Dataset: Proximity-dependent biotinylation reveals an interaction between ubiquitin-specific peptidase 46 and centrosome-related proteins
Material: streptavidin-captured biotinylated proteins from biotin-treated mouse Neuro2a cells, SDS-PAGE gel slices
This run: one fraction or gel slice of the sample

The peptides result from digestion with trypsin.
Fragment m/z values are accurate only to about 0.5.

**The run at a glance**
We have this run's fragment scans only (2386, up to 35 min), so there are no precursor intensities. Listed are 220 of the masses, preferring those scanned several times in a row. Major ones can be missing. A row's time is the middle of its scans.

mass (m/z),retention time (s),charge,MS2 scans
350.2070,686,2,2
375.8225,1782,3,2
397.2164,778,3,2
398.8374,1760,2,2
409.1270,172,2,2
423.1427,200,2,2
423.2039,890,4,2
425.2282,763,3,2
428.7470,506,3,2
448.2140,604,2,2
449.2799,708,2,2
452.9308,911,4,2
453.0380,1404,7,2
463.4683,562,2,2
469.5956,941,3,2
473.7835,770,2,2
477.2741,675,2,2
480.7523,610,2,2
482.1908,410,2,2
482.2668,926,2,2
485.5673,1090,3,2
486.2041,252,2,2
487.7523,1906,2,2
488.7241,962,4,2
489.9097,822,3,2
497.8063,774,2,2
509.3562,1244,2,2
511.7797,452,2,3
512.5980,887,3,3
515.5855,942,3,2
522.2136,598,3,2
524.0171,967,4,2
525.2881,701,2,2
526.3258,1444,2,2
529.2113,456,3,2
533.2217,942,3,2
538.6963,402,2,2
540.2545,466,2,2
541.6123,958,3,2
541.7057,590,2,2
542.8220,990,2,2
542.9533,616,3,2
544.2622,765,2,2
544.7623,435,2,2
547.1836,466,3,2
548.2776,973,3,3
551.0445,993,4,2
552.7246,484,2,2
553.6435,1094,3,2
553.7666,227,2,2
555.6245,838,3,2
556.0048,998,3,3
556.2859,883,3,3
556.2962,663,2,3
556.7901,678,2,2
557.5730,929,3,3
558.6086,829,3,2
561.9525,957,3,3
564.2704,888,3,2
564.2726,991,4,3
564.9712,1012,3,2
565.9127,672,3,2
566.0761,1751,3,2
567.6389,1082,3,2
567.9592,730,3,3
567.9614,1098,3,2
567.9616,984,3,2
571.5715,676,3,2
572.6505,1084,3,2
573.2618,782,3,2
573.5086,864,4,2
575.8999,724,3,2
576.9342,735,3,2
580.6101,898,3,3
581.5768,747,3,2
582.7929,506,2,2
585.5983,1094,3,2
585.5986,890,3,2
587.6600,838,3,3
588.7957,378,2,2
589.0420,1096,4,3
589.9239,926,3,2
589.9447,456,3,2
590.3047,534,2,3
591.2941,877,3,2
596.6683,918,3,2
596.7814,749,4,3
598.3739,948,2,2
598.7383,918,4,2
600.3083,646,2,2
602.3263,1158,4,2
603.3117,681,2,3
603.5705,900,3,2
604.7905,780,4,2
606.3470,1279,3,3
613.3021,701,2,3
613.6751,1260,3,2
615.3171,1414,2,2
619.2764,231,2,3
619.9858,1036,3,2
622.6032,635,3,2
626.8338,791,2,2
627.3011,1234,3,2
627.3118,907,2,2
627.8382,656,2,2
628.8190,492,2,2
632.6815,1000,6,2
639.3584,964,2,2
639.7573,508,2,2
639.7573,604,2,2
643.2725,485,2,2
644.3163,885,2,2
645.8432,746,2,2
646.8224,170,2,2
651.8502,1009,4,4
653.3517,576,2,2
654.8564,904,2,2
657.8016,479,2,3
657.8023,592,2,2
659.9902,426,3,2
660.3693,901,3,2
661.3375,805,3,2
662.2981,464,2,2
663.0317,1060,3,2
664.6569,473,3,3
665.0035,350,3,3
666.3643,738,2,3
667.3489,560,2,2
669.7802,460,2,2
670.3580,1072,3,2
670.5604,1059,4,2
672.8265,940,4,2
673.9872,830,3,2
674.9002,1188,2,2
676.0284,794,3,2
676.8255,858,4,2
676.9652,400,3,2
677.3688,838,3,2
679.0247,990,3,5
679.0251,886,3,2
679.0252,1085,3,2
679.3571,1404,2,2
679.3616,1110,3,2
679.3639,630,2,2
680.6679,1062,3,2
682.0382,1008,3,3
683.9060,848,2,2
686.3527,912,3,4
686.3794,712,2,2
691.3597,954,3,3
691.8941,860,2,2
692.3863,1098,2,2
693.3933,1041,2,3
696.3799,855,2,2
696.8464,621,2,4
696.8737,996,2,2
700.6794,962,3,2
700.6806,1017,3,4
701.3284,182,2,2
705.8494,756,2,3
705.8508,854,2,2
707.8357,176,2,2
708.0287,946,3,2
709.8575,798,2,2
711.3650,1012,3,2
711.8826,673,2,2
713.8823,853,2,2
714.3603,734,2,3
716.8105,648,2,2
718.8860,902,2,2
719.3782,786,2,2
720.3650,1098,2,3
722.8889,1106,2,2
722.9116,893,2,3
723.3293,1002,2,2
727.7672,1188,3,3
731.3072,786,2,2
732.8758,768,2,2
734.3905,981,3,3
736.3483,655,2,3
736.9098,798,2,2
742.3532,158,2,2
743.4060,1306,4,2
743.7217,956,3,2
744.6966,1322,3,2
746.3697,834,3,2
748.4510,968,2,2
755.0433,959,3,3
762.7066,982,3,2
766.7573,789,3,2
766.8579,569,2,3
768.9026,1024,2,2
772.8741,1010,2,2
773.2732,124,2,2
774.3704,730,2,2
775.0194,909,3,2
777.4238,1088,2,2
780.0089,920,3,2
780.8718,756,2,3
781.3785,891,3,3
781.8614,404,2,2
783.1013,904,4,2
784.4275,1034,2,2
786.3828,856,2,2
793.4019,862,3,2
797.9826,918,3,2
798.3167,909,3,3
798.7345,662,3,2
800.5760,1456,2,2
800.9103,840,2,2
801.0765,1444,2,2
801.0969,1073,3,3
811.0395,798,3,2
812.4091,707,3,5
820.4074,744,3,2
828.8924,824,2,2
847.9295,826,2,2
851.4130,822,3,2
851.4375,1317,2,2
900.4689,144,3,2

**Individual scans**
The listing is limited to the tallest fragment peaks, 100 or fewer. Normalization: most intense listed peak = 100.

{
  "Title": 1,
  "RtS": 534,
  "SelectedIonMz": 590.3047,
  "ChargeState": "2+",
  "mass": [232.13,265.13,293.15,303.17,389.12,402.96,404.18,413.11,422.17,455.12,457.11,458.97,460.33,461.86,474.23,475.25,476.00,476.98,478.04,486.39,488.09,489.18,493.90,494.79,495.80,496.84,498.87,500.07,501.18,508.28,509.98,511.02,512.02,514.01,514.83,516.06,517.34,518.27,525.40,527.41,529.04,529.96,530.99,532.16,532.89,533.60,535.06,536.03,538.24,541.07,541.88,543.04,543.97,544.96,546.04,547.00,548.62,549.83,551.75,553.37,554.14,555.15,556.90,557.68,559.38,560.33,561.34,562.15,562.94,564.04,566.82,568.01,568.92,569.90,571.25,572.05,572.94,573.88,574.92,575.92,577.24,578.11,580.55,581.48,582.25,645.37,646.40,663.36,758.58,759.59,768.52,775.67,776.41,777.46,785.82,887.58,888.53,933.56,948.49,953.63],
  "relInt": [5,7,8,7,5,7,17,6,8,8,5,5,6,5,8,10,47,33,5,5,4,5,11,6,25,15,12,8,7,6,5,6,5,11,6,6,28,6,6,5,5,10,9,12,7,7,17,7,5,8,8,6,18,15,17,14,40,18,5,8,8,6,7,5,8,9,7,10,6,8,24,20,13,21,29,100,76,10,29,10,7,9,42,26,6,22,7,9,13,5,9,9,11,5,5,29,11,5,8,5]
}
Fragment assignments: 232.13 -> y2; 265.13 -> a2; 293.15 -> b2; 303.17 -> y3; 404.18 -> y4 or b3-H2O; 422.17 -> b3; 517.34 -> y5; 518.27 -> y5 iso1; 535.06 -> b4; 536.03 -> b4 iso1; 645.37 -> y6; 663.36 -> b5; 758.58 -> y7; 759.59 -> y7 iso1; 776.41 -> b6; 777.46 -> b6 iso1; 887.58 -> y8; 888.53 -> y8 iso1; 948.49 -> b8
Sequence: YEELQITAGR
Posterior probability: 90%
Source protein: Keratin, type II cytoskeletal 1 (KRT1, P04264, Homo sapiens) (or a close relative), a common contaminant

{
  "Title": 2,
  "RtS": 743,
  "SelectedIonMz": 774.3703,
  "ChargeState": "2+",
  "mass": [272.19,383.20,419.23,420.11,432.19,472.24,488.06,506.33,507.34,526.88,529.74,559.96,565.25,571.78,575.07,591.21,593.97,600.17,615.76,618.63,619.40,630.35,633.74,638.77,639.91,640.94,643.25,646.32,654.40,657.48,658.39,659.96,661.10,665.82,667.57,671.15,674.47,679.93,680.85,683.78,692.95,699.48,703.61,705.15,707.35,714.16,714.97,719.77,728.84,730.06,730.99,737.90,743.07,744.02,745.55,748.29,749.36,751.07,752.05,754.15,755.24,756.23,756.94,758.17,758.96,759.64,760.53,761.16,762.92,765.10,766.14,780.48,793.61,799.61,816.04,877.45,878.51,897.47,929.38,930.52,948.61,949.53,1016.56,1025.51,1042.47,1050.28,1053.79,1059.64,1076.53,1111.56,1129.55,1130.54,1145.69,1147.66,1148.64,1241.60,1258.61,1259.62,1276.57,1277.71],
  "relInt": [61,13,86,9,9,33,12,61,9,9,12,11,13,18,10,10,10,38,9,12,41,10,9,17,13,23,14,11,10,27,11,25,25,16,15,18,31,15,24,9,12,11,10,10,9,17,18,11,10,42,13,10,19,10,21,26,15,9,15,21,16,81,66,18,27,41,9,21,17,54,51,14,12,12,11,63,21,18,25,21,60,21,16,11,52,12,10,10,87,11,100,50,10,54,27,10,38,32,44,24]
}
Fragment assignments: 272.19 -> y2 or b3; 383.20 -> b4-H2O; 419.23 -> y3; 420.11 -> y3 iso1; 472.24 -> b5; 506.33 -> y4; 507.34 -> y4 iso1; 600.17 -> b6; 619.40 -> y5; 674.47 -> y12++; 748.29 -> y6; 749.36 -> y6 iso1; 765.10 -> p-H2O++; 877.45 -> y7; 878.51 -> y7 iso1; 929.38 -> b9; 948.61 -> y8; 949.53 -> y8 iso1; 1042.47 -> b10; 1076.53 -> y9; 1111.56 -> b11-H2O; 1129.55 -> b11; 1130.54 -> b11 iso1; 1147.66 -> y10; 1148.64 -> y10 iso1; 1258.61 -> b12-H2O; 1259.62 -> b12-H2O iso1; 1276.57 -> y11 or b12
Sequence: AEAEAQAEELSFPR
Posterior probability: 99%
Source protein: Pyruvate carboxylase, mitochondrial (Pc, Q05920)

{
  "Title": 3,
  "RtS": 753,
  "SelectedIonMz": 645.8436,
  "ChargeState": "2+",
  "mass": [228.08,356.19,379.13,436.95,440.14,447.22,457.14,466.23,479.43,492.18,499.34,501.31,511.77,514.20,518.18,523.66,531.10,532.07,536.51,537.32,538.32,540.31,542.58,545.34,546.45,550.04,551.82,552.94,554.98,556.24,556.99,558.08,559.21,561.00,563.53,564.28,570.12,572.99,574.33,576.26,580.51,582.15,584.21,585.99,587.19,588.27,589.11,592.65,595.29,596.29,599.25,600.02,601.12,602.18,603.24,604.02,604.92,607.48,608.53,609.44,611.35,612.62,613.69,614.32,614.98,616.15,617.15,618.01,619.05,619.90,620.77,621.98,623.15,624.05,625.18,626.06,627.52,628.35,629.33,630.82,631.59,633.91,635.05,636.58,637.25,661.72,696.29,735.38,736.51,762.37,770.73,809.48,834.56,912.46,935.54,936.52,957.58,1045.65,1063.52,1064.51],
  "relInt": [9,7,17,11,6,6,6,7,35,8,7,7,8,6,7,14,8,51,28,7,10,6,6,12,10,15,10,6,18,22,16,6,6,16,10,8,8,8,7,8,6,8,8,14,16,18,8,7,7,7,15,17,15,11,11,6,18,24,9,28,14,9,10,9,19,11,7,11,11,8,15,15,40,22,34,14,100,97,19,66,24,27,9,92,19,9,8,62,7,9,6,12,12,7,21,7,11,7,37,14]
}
Fragment assignments: 228.08 -> b2; 356.19 -> b3; 379.13 -> y3; 440.14 -> b4-NH3; 457.14 -> b4; 492.18 -> y4; 538.32 -> b5-H2O; 556.24 -> b5; 596.29 -> y10++; 607.48 -> y5; 608.53 -> y5 iso1; 636.58 -> p-H2O++; 735.38 -> y6; 736.51 -> y6 iso1; 834.56 -> y7; 912.46 -> b8; 935.54 -> y8; 936.52 -> y8 iso1; 1045.65 -> y9-H2O; 1063.52 -> y9; 1064.51 -> y9 iso1
Sequence: VQQTVQDLFGR
Posterior probability: 99%
Source protein: Stress-70 protein, mitochondrial (Hspa9, P38647)

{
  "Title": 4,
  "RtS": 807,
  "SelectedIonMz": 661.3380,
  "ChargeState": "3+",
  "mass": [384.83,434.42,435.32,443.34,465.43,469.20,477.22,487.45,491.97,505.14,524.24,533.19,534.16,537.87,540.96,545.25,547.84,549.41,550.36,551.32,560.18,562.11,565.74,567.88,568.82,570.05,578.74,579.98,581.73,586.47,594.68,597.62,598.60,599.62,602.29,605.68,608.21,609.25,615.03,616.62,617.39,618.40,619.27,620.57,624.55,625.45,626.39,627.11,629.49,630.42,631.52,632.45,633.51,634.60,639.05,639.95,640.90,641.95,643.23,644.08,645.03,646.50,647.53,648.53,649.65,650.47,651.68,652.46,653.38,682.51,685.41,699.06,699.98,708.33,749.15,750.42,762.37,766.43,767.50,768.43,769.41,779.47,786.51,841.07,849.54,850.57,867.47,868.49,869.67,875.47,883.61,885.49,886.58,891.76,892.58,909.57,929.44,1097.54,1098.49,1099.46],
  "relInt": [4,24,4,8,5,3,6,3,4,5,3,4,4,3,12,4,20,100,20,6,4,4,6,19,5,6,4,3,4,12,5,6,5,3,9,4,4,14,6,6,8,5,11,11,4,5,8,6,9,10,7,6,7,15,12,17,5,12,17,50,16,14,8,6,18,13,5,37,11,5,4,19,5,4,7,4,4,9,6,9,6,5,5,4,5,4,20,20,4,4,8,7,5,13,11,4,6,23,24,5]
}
Fragment assignments: 434.42 -> b9-H2O++; 505.14 -> y4; 549.41 -> y9++; 586.47 -> b6; 602.29 -> y5-NH3; 609.25 -> b12++; 619.27 -> y5; 649.65 -> y11++; 685.41 -> b7; 699.06 -> y12++; 766.43 -> y6; 767.50 -> y6 iso1; 768.43 -> b8-H2O; 786.51 -> b8; 867.47 -> b9-H2O; 885.49 -> b9; 886.58 -> b9 iso1; 891.76 -> y16++; 929.44 -> y7; 1097.54 -> y9
Sequence: TVTNAVVTVPAYFNDSQR
Posterior probability: 99%
Source protein: Heat shock cognate 71 kDa protein (Hspa8, P63017)

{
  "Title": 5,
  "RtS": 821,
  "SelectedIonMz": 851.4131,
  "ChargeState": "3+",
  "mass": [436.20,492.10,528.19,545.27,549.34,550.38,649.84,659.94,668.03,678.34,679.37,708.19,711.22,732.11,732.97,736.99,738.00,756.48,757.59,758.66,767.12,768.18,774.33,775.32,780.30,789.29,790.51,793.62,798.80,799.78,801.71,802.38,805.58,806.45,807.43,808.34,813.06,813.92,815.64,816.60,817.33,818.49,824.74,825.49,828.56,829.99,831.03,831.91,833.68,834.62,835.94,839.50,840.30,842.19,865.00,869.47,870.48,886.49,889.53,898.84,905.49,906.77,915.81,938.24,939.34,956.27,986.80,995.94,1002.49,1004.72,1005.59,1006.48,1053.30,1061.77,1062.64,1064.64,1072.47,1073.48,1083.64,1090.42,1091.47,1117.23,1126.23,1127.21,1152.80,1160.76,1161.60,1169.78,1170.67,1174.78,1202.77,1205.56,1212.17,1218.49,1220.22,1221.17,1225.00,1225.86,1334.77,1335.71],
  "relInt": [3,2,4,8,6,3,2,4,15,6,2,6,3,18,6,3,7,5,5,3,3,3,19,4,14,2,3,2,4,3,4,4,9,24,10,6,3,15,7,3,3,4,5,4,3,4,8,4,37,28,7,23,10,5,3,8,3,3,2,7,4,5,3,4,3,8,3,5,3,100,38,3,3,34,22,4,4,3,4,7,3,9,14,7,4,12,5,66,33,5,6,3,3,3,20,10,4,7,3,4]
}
Fragment assignments: 436.20 -> y3; 545.27 -> b5; 549.34 -> y4; 668.03 -> y12++; 678.34 -> y5; 679.37 -> y5 iso1; 732.11 -> y13++; 774.33 -> b15++ or y21-H2O+++; 780.30 -> y21+++; 805.58 -> y14++; 806.45 -> y6; 807.43 -> y6 iso1; 813.92 -> y22+++; 833.68 -> y15++; 886.49 -> b8; 905.49 -> y7; 956.27 -> y17++; 1004.72 -> y18++; 1061.77 -> y19++; 1090.42 -> b10; 1091.47 -> b10 iso1; 1117.23 -> y20-H2O++; 1126.23 -> y20++; 1160.76 -> y21-H2O++; 1169.78 -> y21++; 1218.49 -> b11; 1220.22 -> y22++; 1334.77 -> y12
Sequence: ITSENPDEGFKPSSGTVQELNFR
Posterior probability: 99%
Source protein: Acetyl-CoA carboxylase 1 (Acaca, Q5SWU9) (or a close relative)

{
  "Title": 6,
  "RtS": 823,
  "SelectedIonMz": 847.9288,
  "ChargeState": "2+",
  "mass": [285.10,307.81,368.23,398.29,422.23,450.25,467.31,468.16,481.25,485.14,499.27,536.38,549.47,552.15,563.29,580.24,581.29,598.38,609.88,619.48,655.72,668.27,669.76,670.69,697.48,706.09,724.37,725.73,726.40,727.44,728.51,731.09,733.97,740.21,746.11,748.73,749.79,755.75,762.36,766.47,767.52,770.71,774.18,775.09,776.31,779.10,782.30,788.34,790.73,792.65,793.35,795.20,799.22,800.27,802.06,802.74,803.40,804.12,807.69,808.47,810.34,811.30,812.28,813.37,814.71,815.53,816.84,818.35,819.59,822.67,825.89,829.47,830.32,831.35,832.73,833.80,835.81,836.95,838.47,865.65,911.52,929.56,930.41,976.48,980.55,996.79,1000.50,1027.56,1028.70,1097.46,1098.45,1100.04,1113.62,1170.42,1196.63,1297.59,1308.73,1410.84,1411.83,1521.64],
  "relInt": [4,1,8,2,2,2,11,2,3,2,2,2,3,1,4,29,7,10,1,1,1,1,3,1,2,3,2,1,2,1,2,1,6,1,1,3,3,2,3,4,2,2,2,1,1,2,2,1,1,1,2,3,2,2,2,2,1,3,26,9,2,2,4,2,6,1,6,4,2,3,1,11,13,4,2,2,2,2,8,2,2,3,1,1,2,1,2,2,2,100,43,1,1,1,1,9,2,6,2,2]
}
Fragment assignments: 398.29 -> b4; 481.25 -> b5-H2O; 499.27 -> b5; 549.47 -> y9++; 580.24 -> b6-H2O; 598.38 -> b6; 706.09 -> y12++; 1000.50 -> y8; 1097.46 -> y9; 1098.45 -> y9 iso1; 1297.59 -> y11; 1410.84 -> y12; 1411.83 -> y12 iso1
Sequence: NAVITVPAYFNDSQR
Posterior probability: 98%
Source protein: Heat shock 70 kDa protein 1-like (Hspa1l, P16627) (or a close relative)

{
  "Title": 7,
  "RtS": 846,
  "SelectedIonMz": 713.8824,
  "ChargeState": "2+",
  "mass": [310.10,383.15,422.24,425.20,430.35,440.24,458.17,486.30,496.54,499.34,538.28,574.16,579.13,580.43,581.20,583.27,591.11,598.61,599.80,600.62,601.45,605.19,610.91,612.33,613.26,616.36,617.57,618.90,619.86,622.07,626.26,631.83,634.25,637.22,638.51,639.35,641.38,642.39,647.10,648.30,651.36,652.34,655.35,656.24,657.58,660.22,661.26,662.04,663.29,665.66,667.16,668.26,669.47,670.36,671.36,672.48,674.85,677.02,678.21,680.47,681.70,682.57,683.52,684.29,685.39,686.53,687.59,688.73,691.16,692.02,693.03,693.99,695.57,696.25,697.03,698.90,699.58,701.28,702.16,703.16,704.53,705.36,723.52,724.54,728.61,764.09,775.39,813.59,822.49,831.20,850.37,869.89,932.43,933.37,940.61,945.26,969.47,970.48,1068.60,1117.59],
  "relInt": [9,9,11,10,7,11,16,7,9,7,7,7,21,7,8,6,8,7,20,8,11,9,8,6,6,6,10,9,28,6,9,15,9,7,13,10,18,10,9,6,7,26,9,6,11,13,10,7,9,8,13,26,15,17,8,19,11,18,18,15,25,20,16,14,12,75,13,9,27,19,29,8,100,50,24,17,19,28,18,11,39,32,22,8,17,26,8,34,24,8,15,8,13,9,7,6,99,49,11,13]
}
Fragment assignments: 310.10 -> y2; 425.20 -> y3; 430.35 -> a5; 440.24 -> b5-H2O; 458.17 -> b5; 538.28 -> y4; 652.34 -> y5; 657.58 -> y12++; 686.53 -> b7-H2O; 687.59 -> b7-H2O iso1; 704.53 -> b7; 723.52 -> y6; 724.54 -> y6 iso1; 775.39 -> b8; 822.49 -> y7; 969.47 -> y8; 970.48 -> y8 iso1; 1068.60 -> y9; 1117.59 -> b11
Sequence: LGSTVFVANLDYK
Posterior probability: 99%
Source protein: Heterogeneous nuclear ribonucleoprotein M (Hnrnpm, Q9D0E1)

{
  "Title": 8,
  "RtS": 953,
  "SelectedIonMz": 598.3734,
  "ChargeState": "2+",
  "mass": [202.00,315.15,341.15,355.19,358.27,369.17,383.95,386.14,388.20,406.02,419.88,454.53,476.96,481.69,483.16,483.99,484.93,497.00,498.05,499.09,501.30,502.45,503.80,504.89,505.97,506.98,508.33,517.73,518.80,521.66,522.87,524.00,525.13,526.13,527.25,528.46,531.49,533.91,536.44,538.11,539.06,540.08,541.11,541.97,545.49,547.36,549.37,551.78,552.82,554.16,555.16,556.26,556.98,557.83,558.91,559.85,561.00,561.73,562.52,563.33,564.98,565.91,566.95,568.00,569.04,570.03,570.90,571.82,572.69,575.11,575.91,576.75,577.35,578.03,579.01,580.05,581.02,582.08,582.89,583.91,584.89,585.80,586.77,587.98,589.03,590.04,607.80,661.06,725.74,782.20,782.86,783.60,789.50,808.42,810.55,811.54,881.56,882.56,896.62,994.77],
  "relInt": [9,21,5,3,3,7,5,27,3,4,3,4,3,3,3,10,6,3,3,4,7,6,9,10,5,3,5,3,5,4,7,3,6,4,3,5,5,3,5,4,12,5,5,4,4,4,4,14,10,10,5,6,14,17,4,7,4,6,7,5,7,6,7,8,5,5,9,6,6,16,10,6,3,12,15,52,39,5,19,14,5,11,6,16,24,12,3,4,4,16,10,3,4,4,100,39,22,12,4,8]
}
Fragment assignments: 202.00 -> b2; 315.15 -> b3; 358.27 -> a4; 369.17 -> b4-NH3; 386.14 -> b4; 388.20 -> y3; 483.16 -> b5; 501.30 -> y4; 808.42 -> b8; 810.55 -> y7; 811.54 -> y7 iso1; 881.56 -> y8; 882.56 -> y8 iso1
Sequence: SNLAPVILQLK
Posterior probability: 95%
Source protein: Probable ATP-dependent RNA helicase DHX35 (Dhx35, A2ACQ1)

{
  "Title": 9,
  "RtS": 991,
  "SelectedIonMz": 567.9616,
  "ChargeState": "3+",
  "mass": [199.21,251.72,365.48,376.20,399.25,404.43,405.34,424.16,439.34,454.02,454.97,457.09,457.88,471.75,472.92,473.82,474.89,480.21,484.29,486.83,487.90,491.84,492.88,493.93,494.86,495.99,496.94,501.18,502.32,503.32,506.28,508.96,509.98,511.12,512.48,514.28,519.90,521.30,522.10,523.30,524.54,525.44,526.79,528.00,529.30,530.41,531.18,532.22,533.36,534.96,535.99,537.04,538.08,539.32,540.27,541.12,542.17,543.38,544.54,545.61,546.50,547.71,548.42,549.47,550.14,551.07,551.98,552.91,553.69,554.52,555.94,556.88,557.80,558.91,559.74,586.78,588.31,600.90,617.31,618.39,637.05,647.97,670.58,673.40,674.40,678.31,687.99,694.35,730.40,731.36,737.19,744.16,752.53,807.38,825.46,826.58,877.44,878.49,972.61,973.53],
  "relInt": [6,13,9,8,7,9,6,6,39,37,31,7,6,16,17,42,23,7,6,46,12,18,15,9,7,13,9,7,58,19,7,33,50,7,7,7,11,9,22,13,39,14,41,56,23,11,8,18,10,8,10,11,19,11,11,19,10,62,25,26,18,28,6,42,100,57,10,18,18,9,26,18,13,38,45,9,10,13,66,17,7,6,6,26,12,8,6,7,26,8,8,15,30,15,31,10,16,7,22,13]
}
Fragment assignments: 199.21 -> b2; 439.34 -> y7++; 484.29 -> y4-H2O; 486.83 -> b9++; 495.99 -> y8++; 502.32 -> y4; 503.32 -> y4 iso1; 543.38 -> b10++; 600.90 -> b11++; 617.31 -> y5; 618.39 -> y5 iso1; 687.99 -> y12++; 694.35 -> b7-H2O; 730.40 -> y6; 731.36 -> y6 iso1; 752.53 -> y13++; 825.46 -> b8; 826.58 -> b8 iso1; 877.44 -> y7; 878.49 -> y7 iso1; 972.61 -> b9; 973.53 -> b9 iso1
Sequence: VVEEAPSIFLDPETR
Posterior probability: 99%
Source protein: Propionyl-CoA carboxylase alpha chain, mitochondrial (Pcca, Q91ZA3)

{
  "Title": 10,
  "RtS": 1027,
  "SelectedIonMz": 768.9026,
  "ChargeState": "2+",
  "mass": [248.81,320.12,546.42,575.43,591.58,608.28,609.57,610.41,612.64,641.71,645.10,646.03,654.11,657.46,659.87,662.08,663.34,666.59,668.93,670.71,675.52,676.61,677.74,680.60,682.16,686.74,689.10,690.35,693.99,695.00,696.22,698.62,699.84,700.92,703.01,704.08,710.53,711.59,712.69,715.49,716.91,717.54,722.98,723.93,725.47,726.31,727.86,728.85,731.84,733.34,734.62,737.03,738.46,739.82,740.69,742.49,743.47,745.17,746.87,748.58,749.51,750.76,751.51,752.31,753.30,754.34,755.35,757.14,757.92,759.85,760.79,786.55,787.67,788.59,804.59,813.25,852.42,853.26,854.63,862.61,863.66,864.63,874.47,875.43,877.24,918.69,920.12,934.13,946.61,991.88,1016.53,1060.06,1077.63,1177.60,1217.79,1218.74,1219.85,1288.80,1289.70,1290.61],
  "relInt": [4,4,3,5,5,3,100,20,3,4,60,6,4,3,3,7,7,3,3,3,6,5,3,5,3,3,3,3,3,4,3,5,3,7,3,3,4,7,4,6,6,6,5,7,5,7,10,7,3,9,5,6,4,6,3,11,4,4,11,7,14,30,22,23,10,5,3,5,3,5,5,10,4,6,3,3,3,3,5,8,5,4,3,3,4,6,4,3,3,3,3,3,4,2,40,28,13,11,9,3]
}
Fragment assignments: 546.42 -> b5; 591.58 -> y5; 609.57 -> y11++; 645.10 -> y12++; 657.46 -> b6-H2O; 675.52 -> b6; 749.51 -> y7; 788.59 -> b7; 862.61 -> y8; 863.66 -> y8 iso1; 875.43 -> b8; 946.61 -> b9; 1077.63 -> b10; 1217.79 -> y11; 1218.74 -> y11 iso1; 1288.80 -> y12
Sequence: TFAPEEISAMVLTK
Posterior probability: 99%
Source protein: Endoplasmic reticulum chaperone BiP (Hspa5, P20029)

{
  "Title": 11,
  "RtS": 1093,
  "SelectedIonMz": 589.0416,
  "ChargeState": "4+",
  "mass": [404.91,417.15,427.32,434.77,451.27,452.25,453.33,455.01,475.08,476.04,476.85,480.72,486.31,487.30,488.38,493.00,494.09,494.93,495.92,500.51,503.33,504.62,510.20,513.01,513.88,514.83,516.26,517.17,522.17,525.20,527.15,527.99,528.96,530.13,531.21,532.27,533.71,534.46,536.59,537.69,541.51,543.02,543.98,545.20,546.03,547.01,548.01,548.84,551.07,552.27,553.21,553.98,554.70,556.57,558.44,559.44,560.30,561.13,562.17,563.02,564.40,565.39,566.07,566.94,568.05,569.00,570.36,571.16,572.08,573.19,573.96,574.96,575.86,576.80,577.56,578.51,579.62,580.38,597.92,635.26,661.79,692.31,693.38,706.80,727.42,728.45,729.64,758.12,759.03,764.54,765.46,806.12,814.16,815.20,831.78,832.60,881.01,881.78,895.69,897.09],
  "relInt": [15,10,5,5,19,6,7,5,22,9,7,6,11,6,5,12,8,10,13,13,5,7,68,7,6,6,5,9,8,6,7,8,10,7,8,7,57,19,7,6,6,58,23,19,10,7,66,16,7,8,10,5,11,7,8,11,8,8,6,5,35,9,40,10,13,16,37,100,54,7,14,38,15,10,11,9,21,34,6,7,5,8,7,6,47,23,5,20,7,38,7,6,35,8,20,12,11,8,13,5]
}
Fragment assignments: 451.27 -> y3; 452.25 -> y3 iso1; 510.20 -> b14+++; 543.02 -> b15+++; 564.40 -> y4; 565.39 -> y4 iso1; 574.96 -> b10++; 692.31 -> b6; 727.42 -> y5; 728.45 -> y5 iso1; 758.12 -> y13++; 764.54 -> b14++; 814.16 -> b15++; 881.01 -> y15++; 895.69 -> b16++
Sequence: HVEVQVFGDHHGNAVYLFER
Posterior probability: 90%
Source protein: Methylcrotonoyl-CoA carboxylase subunit alpha, mitochondrial (Mccc1, Q99MR8)

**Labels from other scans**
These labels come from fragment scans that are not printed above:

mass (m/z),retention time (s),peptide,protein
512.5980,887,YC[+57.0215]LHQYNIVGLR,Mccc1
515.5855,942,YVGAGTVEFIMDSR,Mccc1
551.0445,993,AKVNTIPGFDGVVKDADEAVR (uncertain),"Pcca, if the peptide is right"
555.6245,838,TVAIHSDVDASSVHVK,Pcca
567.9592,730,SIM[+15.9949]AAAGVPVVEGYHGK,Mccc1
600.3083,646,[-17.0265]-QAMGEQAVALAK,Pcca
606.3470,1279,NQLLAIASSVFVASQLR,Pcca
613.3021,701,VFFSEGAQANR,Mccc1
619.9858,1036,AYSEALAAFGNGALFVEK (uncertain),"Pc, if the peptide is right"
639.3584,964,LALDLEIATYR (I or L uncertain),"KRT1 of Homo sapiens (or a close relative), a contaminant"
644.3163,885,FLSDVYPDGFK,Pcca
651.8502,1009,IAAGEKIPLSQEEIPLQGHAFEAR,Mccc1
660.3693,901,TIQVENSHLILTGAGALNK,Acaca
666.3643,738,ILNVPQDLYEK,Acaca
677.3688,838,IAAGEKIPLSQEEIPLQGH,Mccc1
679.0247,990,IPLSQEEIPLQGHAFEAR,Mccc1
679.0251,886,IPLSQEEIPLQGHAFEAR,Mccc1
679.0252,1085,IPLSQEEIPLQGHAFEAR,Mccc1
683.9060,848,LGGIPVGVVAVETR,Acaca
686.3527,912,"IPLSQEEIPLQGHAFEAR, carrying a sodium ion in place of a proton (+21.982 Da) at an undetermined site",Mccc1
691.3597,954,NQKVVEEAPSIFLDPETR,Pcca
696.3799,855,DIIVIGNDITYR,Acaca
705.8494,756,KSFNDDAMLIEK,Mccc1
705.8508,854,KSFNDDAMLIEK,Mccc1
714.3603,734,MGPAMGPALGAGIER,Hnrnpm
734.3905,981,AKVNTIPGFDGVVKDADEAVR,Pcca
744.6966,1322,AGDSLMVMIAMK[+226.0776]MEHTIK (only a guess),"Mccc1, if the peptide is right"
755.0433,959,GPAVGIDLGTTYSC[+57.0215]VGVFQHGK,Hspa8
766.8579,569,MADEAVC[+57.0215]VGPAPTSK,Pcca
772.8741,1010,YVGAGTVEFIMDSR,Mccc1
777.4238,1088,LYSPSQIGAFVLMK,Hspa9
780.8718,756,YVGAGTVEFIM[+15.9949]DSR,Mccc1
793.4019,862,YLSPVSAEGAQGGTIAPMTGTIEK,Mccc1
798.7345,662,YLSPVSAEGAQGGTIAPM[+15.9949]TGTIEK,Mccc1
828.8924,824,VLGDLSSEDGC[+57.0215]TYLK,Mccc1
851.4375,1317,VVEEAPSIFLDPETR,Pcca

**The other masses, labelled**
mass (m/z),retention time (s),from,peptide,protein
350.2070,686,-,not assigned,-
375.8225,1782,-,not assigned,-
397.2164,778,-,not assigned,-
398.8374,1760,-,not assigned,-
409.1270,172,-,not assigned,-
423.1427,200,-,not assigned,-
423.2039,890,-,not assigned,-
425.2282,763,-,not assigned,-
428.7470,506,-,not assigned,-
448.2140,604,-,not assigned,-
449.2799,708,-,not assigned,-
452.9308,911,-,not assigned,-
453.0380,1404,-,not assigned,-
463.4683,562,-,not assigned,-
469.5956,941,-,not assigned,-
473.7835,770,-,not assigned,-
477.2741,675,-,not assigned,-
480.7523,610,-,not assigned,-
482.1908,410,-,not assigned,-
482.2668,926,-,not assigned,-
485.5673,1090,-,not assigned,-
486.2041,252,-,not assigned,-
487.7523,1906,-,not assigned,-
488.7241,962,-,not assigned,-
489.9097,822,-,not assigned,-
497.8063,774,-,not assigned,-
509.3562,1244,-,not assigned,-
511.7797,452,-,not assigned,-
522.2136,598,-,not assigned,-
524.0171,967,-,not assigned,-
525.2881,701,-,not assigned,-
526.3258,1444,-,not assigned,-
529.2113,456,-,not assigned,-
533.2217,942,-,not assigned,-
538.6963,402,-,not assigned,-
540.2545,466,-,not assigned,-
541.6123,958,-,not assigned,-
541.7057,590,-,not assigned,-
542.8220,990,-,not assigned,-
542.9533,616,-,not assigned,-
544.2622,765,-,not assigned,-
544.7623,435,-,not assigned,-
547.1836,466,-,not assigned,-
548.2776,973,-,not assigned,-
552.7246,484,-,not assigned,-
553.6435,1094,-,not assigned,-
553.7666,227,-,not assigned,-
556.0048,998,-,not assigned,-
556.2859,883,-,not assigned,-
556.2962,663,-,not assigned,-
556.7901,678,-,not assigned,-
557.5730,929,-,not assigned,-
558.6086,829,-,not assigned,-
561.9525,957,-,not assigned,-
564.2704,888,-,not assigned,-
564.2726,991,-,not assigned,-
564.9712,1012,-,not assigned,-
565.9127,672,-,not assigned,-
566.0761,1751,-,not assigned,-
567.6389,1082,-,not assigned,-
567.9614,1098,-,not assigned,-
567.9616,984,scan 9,VVEEAPSIFLDPETR,Pcca
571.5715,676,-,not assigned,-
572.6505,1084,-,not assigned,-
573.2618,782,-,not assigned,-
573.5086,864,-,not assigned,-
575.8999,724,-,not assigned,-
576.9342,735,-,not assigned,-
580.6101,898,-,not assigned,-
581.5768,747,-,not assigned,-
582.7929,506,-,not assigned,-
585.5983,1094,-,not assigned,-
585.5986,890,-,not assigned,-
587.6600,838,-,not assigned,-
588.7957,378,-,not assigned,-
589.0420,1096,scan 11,HVEVQVFGDHHGNAVYLFER,Mccc1
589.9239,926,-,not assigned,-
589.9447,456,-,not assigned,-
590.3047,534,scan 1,YEELQITAGR,"KRT1 of Homo sapiens (or a close relative), a contaminant"
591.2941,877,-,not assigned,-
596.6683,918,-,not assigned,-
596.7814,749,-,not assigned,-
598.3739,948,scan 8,SNLAPVILQLK,Dhx35
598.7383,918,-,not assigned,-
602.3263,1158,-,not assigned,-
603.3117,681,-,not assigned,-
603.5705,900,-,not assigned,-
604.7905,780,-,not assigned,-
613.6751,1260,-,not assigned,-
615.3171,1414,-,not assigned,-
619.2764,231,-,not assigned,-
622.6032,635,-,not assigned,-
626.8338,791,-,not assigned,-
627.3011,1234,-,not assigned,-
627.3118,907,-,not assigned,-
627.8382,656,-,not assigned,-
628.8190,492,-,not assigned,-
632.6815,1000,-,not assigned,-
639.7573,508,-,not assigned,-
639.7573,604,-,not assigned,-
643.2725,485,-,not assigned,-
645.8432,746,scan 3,VQQTVQDLFGR,Hspa9
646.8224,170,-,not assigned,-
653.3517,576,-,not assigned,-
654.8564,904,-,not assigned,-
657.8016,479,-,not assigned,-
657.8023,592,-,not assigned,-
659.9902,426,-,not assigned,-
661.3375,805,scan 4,TVTNAVVTVPAYFNDSQR,Hspa8
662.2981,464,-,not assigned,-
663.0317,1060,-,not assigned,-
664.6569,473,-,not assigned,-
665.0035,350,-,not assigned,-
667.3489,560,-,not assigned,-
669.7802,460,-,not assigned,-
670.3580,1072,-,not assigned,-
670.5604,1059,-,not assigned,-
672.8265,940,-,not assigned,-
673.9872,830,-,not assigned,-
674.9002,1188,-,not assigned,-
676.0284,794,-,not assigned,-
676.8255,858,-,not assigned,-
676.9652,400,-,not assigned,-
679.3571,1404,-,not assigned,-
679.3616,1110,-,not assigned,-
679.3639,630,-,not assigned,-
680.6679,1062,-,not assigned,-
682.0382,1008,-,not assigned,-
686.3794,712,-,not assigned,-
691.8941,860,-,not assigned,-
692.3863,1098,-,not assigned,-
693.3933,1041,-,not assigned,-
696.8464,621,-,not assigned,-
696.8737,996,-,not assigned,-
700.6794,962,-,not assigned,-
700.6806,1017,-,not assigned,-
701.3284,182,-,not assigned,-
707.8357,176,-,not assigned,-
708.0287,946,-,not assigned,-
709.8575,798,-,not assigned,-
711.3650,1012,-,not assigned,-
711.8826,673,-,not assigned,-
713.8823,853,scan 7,LGSTVFVANLDYK,Hnrnpm
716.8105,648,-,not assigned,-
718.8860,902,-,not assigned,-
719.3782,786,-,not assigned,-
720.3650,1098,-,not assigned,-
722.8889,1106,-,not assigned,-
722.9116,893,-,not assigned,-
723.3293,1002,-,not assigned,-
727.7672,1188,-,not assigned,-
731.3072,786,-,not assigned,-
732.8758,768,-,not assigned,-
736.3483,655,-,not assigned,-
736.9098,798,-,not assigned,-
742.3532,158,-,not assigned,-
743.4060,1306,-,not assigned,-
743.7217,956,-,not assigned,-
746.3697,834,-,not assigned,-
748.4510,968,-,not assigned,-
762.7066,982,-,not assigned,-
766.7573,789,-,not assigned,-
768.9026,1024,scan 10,TFAPEEISAMVLTK,Hspa5
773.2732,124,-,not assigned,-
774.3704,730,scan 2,AEAEAQAEELSFPR,Pc
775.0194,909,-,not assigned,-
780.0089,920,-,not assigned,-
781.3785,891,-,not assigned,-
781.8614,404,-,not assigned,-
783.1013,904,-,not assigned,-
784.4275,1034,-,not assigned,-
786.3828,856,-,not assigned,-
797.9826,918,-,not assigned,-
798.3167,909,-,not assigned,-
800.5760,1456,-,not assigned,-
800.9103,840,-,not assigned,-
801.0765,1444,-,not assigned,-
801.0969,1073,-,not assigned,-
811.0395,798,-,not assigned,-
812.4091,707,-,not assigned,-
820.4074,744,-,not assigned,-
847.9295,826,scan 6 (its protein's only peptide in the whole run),NAVITVPAYFNDSQR,Hspa1l (or a close relative) (rests on one peptide)
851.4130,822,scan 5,ITSENPDEGFKPSSGTVQELNFR,Acaca (or a close relative)
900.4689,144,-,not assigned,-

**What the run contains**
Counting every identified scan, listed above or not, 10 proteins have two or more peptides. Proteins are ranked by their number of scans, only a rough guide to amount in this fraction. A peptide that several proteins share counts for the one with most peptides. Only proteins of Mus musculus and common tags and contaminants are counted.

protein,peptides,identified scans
"Methylcrotonoyl-CoA carboxylase subunit alpha, mitochondrial (Mccc1, Q99MR8)",26,86
"Propionyl-CoA carboxylase alpha chain, mitochondrial (Pcca, Q91ZA3)",22,73
"Pyruvate carboxylase, mitochondrial (Pc, Q05920)",12,26
"Acetyl-CoA carboxylase 1 (Acaca, Q5SWU9)",15,25
"Heat shock cognate 71 kDa protein (Hspa8, P63017)",11,17
"Keratin, type II cytoskeletal 1 (KRT1, P04264, Homo sapiens), a common contaminant",5,10
"Heterogeneous nuclear ribonucleoprotein M (Hnrnpm, Q9D0E1)",4,7
"Probable ATP-dependent RNA helicase DHX35 (Dhx35, A2ACQ1)",4,5
"Stress-70 protein, mitochondrial (Hspa9, P38647)",3,4
"Endoplasmic reticulum chaperone BiP (Hspa5, P20029)",2,3